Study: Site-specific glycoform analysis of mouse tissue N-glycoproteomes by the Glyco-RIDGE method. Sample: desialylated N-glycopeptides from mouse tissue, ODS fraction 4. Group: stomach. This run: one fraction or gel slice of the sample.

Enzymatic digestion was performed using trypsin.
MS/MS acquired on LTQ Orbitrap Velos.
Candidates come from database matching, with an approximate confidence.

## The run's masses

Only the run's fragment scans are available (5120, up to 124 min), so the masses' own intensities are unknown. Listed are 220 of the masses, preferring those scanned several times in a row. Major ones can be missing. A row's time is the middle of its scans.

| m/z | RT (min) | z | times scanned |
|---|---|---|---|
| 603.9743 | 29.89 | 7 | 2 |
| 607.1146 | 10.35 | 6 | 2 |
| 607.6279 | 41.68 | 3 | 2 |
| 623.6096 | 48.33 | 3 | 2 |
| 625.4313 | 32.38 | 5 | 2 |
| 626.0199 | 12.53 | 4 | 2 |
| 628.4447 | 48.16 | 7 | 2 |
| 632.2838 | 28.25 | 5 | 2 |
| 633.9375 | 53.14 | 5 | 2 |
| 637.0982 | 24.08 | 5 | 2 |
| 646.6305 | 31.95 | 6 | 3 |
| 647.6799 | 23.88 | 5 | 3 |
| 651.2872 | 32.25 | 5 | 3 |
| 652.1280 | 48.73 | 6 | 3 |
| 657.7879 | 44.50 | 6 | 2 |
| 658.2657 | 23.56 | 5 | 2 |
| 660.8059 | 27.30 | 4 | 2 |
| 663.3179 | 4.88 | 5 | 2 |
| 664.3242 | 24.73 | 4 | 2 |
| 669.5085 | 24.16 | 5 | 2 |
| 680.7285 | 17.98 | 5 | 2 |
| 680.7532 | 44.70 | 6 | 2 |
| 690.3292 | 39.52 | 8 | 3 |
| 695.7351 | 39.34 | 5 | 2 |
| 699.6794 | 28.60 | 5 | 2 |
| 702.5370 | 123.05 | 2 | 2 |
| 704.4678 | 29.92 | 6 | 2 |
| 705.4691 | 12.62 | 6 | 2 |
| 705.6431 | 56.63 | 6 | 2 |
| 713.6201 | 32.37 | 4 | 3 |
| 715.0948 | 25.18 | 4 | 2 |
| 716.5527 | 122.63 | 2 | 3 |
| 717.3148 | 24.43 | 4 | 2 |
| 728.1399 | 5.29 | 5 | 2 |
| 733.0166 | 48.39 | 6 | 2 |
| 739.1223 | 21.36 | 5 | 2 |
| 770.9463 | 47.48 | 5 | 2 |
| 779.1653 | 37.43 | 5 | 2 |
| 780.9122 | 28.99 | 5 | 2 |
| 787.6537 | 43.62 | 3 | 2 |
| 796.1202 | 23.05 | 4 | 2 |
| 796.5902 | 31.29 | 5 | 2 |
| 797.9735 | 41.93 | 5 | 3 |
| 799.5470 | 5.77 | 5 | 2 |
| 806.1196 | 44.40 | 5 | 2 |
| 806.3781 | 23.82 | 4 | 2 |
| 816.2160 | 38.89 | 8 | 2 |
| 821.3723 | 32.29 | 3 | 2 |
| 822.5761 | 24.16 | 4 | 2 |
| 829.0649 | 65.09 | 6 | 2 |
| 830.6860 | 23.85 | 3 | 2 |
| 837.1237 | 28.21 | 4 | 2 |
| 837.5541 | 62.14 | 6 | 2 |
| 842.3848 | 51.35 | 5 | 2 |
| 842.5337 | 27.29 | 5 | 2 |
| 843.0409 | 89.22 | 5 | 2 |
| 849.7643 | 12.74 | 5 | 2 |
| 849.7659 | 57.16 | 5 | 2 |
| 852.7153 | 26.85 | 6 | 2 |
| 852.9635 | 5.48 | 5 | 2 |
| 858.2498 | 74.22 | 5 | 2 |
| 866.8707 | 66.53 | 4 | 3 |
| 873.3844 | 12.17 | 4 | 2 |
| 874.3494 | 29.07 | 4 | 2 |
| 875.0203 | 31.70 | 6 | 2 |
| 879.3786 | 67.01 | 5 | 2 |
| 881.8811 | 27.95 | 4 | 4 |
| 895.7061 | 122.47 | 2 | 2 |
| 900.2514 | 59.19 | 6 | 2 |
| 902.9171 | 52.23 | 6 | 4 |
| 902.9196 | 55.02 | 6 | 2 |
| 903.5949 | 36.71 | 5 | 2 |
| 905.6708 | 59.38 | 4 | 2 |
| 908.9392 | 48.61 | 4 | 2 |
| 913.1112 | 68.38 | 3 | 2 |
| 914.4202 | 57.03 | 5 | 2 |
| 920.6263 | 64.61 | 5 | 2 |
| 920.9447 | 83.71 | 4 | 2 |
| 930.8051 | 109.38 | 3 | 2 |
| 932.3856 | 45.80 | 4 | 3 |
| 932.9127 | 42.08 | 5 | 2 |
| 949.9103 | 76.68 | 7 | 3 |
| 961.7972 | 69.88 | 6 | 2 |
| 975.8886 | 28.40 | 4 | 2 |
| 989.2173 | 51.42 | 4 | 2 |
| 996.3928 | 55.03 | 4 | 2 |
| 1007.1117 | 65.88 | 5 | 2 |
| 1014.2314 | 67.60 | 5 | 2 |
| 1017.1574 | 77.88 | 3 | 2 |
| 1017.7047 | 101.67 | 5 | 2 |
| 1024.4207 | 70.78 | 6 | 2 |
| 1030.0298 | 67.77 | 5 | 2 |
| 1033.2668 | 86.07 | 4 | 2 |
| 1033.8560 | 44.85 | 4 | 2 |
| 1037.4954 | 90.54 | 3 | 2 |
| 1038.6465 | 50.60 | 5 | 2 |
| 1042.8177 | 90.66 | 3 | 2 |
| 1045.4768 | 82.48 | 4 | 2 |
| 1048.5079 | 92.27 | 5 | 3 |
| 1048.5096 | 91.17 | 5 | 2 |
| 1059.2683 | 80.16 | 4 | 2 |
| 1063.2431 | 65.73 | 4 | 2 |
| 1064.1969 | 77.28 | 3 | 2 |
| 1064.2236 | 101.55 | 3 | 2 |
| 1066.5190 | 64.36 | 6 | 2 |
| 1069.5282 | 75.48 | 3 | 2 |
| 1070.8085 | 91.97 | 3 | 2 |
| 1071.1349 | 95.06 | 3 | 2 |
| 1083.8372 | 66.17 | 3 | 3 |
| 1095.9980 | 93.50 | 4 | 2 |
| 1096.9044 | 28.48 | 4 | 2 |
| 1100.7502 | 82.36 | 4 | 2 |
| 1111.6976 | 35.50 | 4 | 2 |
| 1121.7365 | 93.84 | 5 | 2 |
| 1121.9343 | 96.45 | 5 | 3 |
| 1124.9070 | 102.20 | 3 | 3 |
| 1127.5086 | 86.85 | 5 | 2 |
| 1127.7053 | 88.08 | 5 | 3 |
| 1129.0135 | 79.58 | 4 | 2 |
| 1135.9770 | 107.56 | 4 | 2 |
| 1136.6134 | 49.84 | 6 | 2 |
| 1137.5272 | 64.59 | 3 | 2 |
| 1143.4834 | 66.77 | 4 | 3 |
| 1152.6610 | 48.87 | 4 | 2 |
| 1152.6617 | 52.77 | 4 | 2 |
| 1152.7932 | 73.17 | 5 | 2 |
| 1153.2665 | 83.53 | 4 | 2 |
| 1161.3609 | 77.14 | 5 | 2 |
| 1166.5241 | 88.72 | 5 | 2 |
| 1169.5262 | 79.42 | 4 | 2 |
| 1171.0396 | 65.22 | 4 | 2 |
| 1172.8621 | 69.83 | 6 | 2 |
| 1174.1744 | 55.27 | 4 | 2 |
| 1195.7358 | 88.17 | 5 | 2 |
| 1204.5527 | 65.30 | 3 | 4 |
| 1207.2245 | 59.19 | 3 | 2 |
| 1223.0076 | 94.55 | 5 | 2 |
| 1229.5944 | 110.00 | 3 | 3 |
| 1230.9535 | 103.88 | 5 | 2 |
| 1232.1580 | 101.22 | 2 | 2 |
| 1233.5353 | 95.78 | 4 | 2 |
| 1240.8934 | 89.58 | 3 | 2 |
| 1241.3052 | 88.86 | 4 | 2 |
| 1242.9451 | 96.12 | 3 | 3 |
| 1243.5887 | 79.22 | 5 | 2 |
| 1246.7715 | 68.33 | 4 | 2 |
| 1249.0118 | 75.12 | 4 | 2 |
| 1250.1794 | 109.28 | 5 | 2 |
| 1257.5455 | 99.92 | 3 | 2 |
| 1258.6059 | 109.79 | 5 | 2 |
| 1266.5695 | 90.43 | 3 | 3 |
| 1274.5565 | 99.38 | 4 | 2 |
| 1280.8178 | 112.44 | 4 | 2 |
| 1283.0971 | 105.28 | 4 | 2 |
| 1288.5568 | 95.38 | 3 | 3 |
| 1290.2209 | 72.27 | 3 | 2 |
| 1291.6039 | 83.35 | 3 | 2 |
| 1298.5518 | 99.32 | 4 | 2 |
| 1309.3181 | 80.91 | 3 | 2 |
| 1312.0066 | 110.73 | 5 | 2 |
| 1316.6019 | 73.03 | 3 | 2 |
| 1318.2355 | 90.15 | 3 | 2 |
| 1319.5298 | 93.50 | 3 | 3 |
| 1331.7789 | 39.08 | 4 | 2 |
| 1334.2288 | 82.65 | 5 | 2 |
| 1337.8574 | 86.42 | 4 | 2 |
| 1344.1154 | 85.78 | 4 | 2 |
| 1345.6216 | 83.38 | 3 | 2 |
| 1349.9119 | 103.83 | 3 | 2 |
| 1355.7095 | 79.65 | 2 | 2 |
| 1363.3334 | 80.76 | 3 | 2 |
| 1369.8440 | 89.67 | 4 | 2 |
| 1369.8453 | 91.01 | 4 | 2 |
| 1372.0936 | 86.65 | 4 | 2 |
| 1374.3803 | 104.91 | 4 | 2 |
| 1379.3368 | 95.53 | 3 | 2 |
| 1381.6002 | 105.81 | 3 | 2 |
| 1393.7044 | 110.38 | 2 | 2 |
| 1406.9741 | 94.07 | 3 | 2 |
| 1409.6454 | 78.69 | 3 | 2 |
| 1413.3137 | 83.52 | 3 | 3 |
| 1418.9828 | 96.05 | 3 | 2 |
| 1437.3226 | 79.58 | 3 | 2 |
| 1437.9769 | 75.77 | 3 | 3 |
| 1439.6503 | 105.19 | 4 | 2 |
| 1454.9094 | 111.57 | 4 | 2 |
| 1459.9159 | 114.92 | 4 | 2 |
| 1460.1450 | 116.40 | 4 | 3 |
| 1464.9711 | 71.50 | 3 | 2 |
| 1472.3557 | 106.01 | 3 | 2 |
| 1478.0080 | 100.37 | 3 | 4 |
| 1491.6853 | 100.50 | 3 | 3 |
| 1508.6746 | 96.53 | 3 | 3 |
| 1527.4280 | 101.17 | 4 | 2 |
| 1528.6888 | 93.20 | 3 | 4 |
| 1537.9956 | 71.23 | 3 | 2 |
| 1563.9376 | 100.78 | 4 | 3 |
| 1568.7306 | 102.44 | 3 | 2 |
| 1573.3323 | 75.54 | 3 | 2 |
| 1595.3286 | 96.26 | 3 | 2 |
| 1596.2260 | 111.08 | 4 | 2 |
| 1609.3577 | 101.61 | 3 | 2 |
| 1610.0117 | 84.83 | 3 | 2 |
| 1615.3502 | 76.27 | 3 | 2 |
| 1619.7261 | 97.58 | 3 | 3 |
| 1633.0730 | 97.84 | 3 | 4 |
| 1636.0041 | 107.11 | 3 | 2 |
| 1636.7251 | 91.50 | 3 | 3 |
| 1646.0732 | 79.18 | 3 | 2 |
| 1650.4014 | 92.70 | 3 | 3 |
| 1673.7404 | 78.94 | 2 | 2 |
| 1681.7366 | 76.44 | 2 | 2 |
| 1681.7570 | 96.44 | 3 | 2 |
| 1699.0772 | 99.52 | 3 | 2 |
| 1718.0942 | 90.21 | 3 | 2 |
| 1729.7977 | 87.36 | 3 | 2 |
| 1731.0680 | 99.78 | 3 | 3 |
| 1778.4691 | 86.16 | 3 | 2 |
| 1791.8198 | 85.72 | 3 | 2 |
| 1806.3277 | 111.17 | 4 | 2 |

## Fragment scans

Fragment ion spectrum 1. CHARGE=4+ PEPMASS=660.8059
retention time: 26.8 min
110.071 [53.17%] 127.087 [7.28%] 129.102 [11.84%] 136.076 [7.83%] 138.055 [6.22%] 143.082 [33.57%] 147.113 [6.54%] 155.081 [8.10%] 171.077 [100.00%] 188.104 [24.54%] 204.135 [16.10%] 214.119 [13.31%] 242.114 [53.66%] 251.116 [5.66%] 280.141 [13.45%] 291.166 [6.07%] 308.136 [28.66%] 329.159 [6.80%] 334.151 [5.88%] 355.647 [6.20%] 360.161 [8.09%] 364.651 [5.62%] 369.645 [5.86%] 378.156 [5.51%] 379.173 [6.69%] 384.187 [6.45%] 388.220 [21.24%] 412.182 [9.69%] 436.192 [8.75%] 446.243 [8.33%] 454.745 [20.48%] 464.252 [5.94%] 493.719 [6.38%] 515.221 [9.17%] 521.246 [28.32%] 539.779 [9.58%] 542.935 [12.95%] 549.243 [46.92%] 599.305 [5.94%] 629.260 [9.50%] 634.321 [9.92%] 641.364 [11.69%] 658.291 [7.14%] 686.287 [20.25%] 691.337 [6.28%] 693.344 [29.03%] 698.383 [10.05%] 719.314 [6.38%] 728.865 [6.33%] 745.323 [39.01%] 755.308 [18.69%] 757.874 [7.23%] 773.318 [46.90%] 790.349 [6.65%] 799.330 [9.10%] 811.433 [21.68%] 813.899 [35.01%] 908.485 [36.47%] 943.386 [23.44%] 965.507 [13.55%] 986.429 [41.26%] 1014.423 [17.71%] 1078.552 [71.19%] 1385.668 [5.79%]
Peptide call: GDRGENGSP[Oxidation]GAP[Oxidation]GAP[Oxidation]GHP[Oxidation]GPP[Oxidation]GPVGPSGK (prob. 75%); or something else (prob. 25%)
From: Collagen alpha-1(III) chain (Col3a1, P08121), if the peptide is right
Fragment assignments: int. P[Oxidation]G (171.077), y(12) (1078.552), int. P[Oxidation]GA (242.114), Imm-H (110.071), int. P[Oxidation]GAP[Oxidation]GH (549.243), b(8) (773.318), a(11) (986.429), a(8) (745.323), y(10) (908.485), y(18)^2 (813.899), int. P[Oxidation]G-CO (143.082), y(15)^2 (693.344), int. P[Oxidation]GH (308.136), b(10) (943.386), y(9) (811.433), y(4) (388.220), y(10)^2 (454.745), b(7) (686.287), b(8)-H2O (755.308), b(11) (1014.423), y(2) (204.135), y(11) (965.507), y(5)-H2O^2 (214.119), y(18)^3 (542.935), y(1)-H2O (129.102), y(7) (641.364), y(8) (698.383), int. P[Oxidation]GAP[Oxidation]G (412.182), y(12)^2 (539.779), b(6) (629.260), b(5) (515.221), int. GP (155.081), int. GP-CO (127.087), a(7) (658.291), b(3) (329.159), int. AP[Oxidation]GH (379.173), y(1) (147.113), y(16)^2 (728.865), y(3) (291.166), int. PP[Oxidation]GPV (464.252), y(13)-H2O^2 (599.305), int. HP[Oxidation] (251.116), b(8)-H2O^2 (378.156)

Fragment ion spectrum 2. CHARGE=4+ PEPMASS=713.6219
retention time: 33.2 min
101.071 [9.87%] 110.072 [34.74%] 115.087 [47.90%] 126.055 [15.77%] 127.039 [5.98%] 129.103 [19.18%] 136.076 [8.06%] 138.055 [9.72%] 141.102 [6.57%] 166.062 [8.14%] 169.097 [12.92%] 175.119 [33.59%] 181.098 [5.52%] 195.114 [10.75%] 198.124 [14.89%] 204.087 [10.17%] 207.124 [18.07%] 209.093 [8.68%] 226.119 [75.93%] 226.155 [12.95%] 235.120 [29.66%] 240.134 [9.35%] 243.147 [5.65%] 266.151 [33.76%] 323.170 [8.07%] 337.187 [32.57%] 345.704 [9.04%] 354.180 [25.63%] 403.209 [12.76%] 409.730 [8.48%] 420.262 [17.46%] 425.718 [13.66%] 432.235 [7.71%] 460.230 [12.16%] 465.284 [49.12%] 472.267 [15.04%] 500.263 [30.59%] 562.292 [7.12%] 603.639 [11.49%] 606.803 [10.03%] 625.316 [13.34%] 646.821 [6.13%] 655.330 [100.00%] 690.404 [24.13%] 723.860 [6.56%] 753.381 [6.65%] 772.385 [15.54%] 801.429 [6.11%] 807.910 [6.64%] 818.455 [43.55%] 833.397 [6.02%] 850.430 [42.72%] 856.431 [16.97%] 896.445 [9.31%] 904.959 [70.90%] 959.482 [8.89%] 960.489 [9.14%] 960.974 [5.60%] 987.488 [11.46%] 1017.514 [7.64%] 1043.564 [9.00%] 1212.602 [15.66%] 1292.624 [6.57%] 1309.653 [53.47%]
Peptide call: KPPAAPQQPQPPAPHPPQHPQNQAHR (prob. 99%)
From: Cytoskeleton-associated protein 4 (Ckap4, Q8BMK4)
Fragment assignments: y(11)^2 (655.330), int. PQ (226.119), y(16)^2 (904.959), y(11) (1309.653), b(5) (465.284), b(8) (818.455), y(7) (850.430), Imm-H (110.072), int. PPA (266.151), y(1) (175.119), b(7)-NH3^2 (337.187), int. PPAPH (500.263), int. PH (235.120), int. PQQ (354.180), int. PH-CO (207.124), y(15)^2 (856.431), y(10) (1212.602), y(13)^2 (772.385), int. PQ-CO (198.124), y(7)^2 (425.718), y(5) (625.316), b(2) (226.155), int. PA (169.097), int. PAPH (403.209), int. HPPQ (460.230), y(16)^3 (603.639), y(8) (987.488), int. PP (195.114), y(10)^2 (606.803), Imm-Q (101.071), int. PAA (240.134), y(16)-NH3^2 (896.445), b(7)^2 (345.704), b(10) (1043.564), b(8)^2 (409.730), int. PQP (323.170), y(18)^2 (1017.514), y(6) (753.381), y(14)^2 (807.910), int. PA-CO (141.102), y(11)-NH3 (1292.624), y(12)^2 (723.860), y(11)-NH3^2 (646.821), b(8)-NH3 (801.429), y(7)-NH3 (833.397)

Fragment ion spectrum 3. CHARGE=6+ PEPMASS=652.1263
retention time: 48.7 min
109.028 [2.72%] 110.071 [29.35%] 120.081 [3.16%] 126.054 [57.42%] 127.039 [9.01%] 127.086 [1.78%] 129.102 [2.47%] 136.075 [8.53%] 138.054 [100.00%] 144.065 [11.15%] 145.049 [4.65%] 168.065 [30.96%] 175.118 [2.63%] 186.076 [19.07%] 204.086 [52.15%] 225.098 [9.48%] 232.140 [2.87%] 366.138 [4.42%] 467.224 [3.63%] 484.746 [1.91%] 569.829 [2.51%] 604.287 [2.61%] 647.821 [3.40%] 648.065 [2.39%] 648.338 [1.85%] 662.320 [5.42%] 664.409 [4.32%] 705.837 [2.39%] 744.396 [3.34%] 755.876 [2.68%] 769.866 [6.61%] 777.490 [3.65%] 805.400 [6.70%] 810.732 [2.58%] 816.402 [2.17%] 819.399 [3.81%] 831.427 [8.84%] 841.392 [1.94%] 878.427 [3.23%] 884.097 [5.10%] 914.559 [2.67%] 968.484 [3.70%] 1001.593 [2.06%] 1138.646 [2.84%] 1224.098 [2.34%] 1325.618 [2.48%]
Peptide call: HSIEHFNN[Glycan:HexNAc4Hex4]NTDHSHLFTLRK (prob. 90%)
From: Kininogen-1 (Kng1, O08677)
Fragment assignments: HexNAc fragment (138.054), HexNAc (204.086), HexNAc-2H2O (168.065), Imm-H (110.071), HexNAc-H2O (186.076), HexNAc fragment (144.065), b(2) (225.098), Y1^3 (884.097), HexHexNAc (366.138), y(5) (664.409), y(6) (777.490), b(4) (467.224), Imm-F (120.081), y(9) (1138.646), y(7) (914.559), b(5) (604.287), y(9)^2 (569.829), Y1^2 (1325.618), y(1)-H2O (129.102), Y0^2 (1224.098), Y0^3 (816.402), y(8) (1001.593)

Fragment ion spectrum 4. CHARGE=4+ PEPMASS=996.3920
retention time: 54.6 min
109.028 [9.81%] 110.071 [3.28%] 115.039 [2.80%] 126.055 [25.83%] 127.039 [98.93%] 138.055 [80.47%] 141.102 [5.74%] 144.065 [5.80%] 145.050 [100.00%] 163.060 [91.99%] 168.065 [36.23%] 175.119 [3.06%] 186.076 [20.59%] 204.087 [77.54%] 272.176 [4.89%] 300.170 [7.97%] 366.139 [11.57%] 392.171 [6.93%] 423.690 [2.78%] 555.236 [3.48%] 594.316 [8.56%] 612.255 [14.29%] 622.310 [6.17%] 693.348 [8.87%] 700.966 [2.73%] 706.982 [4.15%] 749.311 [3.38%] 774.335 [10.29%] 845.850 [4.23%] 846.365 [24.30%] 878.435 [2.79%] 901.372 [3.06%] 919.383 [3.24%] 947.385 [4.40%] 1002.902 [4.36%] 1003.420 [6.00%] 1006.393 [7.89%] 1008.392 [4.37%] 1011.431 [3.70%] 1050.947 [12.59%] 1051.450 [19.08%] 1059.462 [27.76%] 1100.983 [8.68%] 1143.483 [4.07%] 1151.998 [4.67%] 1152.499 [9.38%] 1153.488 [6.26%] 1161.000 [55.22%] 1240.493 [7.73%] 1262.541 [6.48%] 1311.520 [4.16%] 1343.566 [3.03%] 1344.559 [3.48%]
Peptide call: IWQGHAN[Glycan:HexNAc2Hex9]ASFC[Carbamidomethyl]PHGYGC[Carbamidomethyl]R (prob. 90%)
From: Laminin subunit alpha-5 (Lama5, Q61001)
Fragment assignments: HexNAc fragment (138.055), HexNAc (204.087), Y1^2 (1161.000), HexNAc-2H2O (168.065), Y0^2 (1059.462), y(7) (846.365), HexNAc-H2O (186.076), y(5) (612.255), HexHexNAc (366.139), Y1^3 (774.335), b(6) (693.348), a(5) (594.316), b(2) (300.170), y(8) (1006.393), y(10) (1240.493), y(3) (392.171), Y2^2 (1262.541), b(5) (622.310), HexNAc fragment (144.065), a(2) (272.176), y(17)^2 (1002.902), y(15)^2 (845.850), y(11) (1311.520), y(4) (555.236), y(6) (749.311), Imm-H (110.071), y(1) (175.119), y(16)-NH3^2 (901.372), Y3^2 (1343.566), b(8) (878.435), y(7)^2 (423.690)

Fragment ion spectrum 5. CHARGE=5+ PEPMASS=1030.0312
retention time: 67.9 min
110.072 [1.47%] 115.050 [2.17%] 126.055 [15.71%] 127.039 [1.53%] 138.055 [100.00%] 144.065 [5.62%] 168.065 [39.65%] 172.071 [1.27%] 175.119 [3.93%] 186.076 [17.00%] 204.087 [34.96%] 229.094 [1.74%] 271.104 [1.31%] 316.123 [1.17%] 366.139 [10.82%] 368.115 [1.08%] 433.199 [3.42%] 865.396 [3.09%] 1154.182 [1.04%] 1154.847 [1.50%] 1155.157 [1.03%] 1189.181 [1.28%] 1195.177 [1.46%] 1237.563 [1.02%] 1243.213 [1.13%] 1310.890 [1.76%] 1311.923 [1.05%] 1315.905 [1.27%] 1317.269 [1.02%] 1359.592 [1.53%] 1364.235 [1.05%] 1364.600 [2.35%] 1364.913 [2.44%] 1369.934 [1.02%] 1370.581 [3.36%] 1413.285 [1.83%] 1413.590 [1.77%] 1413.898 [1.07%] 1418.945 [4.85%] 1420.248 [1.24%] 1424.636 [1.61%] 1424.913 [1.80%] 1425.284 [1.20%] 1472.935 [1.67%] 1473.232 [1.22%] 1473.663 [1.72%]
Peptide call: GGNSNGALC[Carbamidomethyl]HFPFLYNNRNYTDC[Carbamidomethyl]TSEGRR plus an N-glycan near 1769 Da; its composition is open (prob. 90%)
From: Fibronectin (Fn1, P11276)
Fragment assignments: HexNAc fragment (138.055), HexNAc-2H2O (168.065), HexNAc (204.087), HexNAc-H2O (186.076), HexHexNAc (366.139), HexNAc fragment (144.065), y(1) (175.119), y(7)^2 (433.199), y(7) (865.396), b(2) (115.050), b(3) (229.094), b(13) (1359.592), Imm-H (110.072), int. GN (172.071), Y3^3 (1315.905), b(4) (316.123), Y4^3 (1369.934)

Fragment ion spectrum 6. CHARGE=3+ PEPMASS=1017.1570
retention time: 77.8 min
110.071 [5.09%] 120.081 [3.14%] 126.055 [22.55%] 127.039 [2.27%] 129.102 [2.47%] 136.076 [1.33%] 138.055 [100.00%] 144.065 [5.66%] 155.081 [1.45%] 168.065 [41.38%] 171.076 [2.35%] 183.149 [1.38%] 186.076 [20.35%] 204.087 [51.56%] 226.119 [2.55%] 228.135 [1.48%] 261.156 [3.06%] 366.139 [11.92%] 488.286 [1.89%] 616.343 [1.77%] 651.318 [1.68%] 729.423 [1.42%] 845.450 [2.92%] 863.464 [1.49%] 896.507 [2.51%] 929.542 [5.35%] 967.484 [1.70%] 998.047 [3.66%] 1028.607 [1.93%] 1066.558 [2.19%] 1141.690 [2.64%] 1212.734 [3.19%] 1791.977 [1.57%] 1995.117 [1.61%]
Peptide call: IN[Glycan:HexNAc3Hex4]NTHALVSLLQNLNK (prob. 90%)
From: Cadherin-13 (Cdh13, Q9WTR5)
Fragment assignments: HexNAc fragment (138.055), HexNAc (204.087), HexNAc-2H2O (168.065), HexNAc-H2O (186.076), HexHexNAc (366.139), HexNAc fragment (144.065), y(8) (929.542), Imm-H (110.071), Y1^2 (998.047), y(11) (1212.734), y(2) (261.156), b(8)-H2O (845.450), y(10) (1141.690), Y0^2 (896.507), y(1)-H2O (129.102), y(9) (1028.607), y(4) (488.286), y(5) (616.343), b(6) (651.318), Y1 (1995.117), Y0 (1791.977), b(8) (863.464), b(2) (228.135), y(6) (729.423)

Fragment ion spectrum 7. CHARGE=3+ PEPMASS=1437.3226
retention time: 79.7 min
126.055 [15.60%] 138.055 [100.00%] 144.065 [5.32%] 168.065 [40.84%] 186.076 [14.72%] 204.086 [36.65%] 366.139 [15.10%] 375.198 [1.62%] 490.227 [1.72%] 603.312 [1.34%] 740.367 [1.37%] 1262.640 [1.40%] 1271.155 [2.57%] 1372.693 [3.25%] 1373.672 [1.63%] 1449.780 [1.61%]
Peptide call: MIENGSLSFLPTLRELHLDNNK plus an N-glycan near 1769 Da; its composition is open (prob. 90%)
From: Biglycan (Bgn, P28653)
Fragment assignments: HexNAc fragment (138.055), HexNAc-2H2O (168.065), HexNAc (204.086), HexHexNAc (366.139), HexNAc-H2O (186.076), HexNAc fragment (144.065), Y1^2 (1372.693), Y0^2 (1271.155), y(4) (490.227), y(3) (375.198), y(12) (1449.780), y(6) (740.367), y(5) (603.312)

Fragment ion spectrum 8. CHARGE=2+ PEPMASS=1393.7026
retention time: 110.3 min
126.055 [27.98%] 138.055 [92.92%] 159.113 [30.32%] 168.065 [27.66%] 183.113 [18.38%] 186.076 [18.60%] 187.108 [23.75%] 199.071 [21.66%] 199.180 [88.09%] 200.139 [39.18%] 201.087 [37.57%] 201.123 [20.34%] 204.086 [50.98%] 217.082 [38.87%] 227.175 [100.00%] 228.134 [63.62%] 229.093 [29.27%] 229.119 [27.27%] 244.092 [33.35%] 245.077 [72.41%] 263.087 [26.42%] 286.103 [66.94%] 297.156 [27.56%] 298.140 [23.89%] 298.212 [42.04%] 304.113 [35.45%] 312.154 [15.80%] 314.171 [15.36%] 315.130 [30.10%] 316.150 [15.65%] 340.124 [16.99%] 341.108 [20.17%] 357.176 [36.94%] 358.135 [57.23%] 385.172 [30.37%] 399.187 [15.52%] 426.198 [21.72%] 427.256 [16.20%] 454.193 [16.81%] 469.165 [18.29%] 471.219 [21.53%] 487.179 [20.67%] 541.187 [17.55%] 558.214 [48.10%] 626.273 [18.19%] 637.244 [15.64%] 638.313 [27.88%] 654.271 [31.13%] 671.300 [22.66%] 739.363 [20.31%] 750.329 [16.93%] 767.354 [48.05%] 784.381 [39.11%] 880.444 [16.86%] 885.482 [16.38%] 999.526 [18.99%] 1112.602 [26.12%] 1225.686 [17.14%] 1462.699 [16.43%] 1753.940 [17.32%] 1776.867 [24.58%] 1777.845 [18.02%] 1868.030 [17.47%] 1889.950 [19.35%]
Peptide call: LLAENNEIISNIRDSVINLSESVED (prob. 90%)
From: Alpha-mannosidase 2 (Man2a1, P27046)
Fragment assignments: b(2) (227.175), a(2) (199.180), y(2)-H2O (245.077), int. SES-H2O (286.103), int. ENN (358.135), b(7)-NH3 (767.354), b(3) (298.212), b(7) (784.381), int. NEI (357.176), int. SES (304.113), int. AEN (315.130), b(6)-NH3 (638.313), y(2) (263.087), y(16) (1776.867), int. ESV-H2O (298.140), int. NNEI (471.219), int. ENNE (487.179), y(17) (1889.950), int. ENN-H2O (340.124), b(8)-NH3 (880.444), y(13) (1462.699), b(4) (427.256), int. ESV (316.150), int. LAE (314.171)

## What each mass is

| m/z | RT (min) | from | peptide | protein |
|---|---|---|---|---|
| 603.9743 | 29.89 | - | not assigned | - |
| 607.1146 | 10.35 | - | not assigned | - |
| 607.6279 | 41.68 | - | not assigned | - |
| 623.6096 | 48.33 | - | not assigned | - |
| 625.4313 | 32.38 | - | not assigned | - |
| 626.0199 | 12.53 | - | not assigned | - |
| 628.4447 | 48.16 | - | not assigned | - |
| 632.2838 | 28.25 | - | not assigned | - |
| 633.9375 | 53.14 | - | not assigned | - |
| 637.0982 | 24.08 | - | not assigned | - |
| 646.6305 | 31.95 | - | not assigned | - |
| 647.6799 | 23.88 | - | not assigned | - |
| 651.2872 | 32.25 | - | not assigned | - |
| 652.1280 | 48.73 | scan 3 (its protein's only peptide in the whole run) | HSIEHFNN[Glycan:HexNAc4Hex4]NTDHSHLFTLRK | Kng1 (rests on one peptide) |
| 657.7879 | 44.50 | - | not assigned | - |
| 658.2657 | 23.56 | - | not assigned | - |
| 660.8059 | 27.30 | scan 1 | GDRGENGSP[Oxidation]GAP[Oxidation]GAP[Oxidation]GHP[Oxidation]GPP[Oxidation]GPVGPSGK (uncertain) | Col3a1, if the peptide is right |
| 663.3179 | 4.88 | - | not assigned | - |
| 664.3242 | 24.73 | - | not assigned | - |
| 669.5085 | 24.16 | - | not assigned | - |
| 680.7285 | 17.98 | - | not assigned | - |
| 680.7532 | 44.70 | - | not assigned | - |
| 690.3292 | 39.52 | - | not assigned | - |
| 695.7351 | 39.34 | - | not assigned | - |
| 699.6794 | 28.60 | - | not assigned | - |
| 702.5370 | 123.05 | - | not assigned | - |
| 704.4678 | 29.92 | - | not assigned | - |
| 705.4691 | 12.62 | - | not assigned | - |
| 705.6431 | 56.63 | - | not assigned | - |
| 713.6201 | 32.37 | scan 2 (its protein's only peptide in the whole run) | KPPAAPQQPQPPAPHPPQHPQNQAHR | Ckap4 (rests on one peptide) |
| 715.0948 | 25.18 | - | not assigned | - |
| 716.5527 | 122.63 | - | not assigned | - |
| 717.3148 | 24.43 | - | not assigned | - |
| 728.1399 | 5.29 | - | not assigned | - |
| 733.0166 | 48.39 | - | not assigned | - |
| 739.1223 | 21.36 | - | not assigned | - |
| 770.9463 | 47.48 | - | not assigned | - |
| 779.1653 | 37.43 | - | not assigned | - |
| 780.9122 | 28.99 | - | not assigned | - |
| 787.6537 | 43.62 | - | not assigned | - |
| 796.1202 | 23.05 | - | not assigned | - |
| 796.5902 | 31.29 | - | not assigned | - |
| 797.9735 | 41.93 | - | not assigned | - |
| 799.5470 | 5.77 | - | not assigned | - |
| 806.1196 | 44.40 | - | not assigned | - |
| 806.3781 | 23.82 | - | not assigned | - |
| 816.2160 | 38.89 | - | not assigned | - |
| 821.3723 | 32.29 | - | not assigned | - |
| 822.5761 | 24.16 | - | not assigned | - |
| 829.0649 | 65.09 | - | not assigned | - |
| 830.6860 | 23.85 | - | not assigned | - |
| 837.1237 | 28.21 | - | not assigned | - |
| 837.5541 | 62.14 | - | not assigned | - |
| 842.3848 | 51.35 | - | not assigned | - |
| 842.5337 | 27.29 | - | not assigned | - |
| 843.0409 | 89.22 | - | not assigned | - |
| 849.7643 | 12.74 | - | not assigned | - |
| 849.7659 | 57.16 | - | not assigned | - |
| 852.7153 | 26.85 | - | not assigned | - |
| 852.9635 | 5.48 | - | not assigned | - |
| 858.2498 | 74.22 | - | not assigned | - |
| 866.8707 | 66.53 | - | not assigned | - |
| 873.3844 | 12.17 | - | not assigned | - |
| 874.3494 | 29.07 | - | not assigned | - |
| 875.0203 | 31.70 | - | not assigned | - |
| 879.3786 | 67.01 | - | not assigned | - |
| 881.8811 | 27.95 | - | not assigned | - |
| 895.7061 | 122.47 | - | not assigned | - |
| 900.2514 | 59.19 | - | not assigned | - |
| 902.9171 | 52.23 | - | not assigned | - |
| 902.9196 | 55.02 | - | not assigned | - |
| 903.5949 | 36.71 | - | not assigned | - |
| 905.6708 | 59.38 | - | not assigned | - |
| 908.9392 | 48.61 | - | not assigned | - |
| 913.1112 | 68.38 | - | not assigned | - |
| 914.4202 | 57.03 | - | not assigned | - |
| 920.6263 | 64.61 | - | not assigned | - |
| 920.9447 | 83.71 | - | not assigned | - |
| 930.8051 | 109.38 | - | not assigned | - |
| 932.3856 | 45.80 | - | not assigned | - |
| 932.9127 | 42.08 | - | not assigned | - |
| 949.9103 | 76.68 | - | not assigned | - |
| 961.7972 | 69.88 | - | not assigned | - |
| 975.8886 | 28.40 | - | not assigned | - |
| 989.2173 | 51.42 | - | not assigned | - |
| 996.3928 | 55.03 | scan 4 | IWQGHAN[Glycan:HexNAc2Hex9]ASFC[Carbamidomethyl]PHGYGC[Carbamidomethyl]R | Lama5 |
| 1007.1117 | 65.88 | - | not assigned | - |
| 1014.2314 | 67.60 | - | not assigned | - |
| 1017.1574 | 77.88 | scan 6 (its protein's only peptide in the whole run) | IN[Glycan:HexNAc3Hex4]NTHALVSLLQNLNK | Cdh13 (rests on one peptide) |
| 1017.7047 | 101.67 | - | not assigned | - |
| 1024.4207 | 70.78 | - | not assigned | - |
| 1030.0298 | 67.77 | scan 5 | GGNSNGALC[Carbamidomethyl]HFPFLYNNRNYTDC[Carbamidomethyl]TSEGRR plus an N-glycan near 1769 Da; its composition is open | Fn1 |
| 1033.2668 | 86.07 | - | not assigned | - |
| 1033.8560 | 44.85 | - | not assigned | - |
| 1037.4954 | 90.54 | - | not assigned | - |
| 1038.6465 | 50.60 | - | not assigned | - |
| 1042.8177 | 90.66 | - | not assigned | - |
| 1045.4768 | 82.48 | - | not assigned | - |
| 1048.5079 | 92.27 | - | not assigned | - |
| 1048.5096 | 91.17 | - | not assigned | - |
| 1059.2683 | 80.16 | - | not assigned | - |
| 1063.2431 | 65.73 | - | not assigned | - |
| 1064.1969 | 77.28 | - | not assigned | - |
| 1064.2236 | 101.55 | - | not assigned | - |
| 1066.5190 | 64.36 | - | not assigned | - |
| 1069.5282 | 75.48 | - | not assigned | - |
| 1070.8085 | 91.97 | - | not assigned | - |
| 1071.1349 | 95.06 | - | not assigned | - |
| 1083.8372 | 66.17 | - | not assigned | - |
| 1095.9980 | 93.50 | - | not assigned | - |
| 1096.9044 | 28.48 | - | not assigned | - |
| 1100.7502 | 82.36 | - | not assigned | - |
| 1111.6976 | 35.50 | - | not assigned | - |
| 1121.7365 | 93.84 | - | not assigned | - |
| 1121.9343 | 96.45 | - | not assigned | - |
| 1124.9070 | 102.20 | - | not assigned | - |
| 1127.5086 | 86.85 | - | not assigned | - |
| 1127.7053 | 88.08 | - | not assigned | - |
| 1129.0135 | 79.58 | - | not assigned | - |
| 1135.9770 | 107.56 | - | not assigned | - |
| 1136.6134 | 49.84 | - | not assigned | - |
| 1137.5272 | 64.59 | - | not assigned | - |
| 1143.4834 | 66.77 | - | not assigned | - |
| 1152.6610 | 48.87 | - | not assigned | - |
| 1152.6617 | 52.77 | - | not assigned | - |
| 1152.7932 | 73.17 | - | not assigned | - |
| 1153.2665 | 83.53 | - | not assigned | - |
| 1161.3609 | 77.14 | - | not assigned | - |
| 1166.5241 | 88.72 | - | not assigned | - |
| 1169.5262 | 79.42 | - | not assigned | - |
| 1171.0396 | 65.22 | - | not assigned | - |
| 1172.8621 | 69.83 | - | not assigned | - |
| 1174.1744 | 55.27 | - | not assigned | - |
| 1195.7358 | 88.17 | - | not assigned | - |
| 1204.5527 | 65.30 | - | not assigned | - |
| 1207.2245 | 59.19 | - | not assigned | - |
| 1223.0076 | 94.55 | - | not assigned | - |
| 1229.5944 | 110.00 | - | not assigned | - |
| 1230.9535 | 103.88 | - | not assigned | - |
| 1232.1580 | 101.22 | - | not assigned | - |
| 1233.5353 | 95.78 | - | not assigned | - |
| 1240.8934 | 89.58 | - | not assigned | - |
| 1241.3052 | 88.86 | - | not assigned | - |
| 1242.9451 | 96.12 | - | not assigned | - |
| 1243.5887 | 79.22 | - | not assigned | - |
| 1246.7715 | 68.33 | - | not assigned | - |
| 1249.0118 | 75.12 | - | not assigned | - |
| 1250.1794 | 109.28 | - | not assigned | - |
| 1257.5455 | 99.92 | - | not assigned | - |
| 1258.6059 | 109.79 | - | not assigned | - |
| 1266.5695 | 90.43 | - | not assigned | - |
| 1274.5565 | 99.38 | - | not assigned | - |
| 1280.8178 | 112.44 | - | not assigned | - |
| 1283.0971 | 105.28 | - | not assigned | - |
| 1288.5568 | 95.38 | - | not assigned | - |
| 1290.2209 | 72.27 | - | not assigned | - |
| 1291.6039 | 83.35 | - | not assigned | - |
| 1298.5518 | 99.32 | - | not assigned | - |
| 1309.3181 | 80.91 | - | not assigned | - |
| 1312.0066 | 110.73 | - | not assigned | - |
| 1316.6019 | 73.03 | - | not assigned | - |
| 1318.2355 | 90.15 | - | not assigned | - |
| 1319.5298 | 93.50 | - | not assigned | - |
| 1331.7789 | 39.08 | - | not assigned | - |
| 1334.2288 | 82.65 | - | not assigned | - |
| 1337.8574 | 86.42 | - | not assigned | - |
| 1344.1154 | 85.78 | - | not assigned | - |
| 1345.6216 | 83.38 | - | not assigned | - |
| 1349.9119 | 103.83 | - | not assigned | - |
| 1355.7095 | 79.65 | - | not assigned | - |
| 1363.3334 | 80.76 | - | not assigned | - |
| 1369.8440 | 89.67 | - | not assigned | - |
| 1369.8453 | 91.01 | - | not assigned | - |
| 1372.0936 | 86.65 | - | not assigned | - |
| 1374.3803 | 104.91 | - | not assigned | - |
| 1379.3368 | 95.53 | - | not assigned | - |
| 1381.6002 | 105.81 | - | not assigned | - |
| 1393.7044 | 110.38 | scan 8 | LLAENNEIISNIRDSVINLSESVED | Man2a1 |
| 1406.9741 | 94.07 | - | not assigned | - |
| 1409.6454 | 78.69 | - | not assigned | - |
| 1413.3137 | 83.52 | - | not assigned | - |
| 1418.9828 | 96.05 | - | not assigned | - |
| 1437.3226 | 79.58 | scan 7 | MIENGSLSFLPTLRELHLDNNK carrying about 1769 Da of N-glycan of unsettled composition | Bgn |
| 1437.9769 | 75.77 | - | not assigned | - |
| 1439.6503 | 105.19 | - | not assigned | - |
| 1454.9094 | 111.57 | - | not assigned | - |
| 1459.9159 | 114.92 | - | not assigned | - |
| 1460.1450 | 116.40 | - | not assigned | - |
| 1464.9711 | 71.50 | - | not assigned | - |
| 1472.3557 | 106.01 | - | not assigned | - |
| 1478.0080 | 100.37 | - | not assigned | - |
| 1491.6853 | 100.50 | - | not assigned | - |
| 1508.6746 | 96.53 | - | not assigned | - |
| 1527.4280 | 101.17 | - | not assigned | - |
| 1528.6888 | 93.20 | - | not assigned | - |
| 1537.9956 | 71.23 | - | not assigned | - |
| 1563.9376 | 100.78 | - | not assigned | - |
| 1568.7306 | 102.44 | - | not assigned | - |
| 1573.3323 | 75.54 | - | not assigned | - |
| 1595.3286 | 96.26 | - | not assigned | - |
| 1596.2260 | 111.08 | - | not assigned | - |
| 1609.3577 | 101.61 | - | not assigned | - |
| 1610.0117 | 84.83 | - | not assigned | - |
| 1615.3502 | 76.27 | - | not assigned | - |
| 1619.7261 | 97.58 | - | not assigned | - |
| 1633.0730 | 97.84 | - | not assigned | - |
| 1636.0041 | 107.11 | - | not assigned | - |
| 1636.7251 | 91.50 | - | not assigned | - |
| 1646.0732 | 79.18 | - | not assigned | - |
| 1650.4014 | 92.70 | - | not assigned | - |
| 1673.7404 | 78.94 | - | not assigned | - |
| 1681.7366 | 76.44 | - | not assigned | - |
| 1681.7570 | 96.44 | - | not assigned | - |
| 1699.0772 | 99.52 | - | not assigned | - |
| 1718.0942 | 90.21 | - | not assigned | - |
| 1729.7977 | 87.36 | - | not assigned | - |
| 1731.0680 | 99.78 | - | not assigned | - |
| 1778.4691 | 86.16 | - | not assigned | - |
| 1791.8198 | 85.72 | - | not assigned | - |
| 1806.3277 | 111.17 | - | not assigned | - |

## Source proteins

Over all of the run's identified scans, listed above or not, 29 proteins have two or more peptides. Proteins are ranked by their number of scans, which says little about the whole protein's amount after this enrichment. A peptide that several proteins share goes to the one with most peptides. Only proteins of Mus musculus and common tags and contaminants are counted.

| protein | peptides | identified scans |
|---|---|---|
| Laminin subunit alpha-5 (Lama5, Q61001) | 4 | 32 |
| Collagen alpha-1(VI) chain (Col6a1, Q04857) | 8 | 22 |
| Truncated profilaggrin/filaggrin flaky tail mutant form (Flg, C1KG51), a common contaminant | 9 | 19 |
| Keratin, type II cytoskeletal 1 (Krt1, P04104), a common contaminant | 2 | 18 |
| Collagen alpha-2(VI) chain (Col6a2, Q02788) | 4 | 17 |
| Biglycan (Bgn, P28653) | 2 | 17 |
| Repetin (Rptn, P97347) | 10 | 16 |
| Amine oxidase [copper-containing] 3 (Aoc3, O70423) | 5 | 11 |
| Collagen alpha-1(III) chain (Col3a1, P08121) | 4 | 10 |
| Fibronectin (Fn1, P11276) | 3 | 8 |
| Laminin subunit gamma-1 (Lamc1, P02468) | 2 | 8 |
| Filamin-A (Flna, Q8BTM8) | 6 | 7 |
| Nuclear transition protein 2 (Tnp2, P11378) | 2 | 6 |
| Basement membrane-specific heparan sulfate proteoglycan core protein (Hspg2, E9PZ16) | 3 | 5 |
| Tenascin (Tnc, Q80YX1) | 2 | 5 |
| EMILIN-1 (Emilin1, Q99K41) | 3 | 4 |
| Prolow-density lipoprotein receptor-related protein 1 (Lrp1, Q91ZX7) | 2 | 4 |
| Alpha-mannosidase 2 (Man2a1, P27046) | 2 | 4 |
| Aspartyl/asparaginyl beta-hydroxylase (Asph, Q8BSY0) | 3 | 3 |
| Collagen alpha-5(VI) chain (Col6a5, A6H584) | 2 | 3 |
| Protease 1 (P15636, Achromobacter lyticus), a common contaminant | 2 | 3 |
| Hornerin (Hrnr, F8WJ23), a common contaminant | 2 | 3 |
| Collagen alpha-1(XII) chain (Col12a1, Q60847) | 2 | 2 |
| Ectonucleoside triphosphate diphosphohydrolase 2 (Entpd2, O55026) | 2 | 2 |
| Tubulointerstitial nephritis antigen-like (Tinagl1, Q99JR5) | 2 | 2 |
| Cytochrome c, somatic (Cycs, P62897) | 2 | 2 |
| Hornerin (HRNR, Q86YZ3, Homo sapiens), a common contaminant | 2 | 2 |
| Keratin, type II cytoskeletal 1 (KRT1, P04264, Homo sapiens), a common contaminant | 2 | 2 |
| Filaggrin family member 2 (Flg2, A0AAA9WWH7), a common contaminant | 2 | 2 |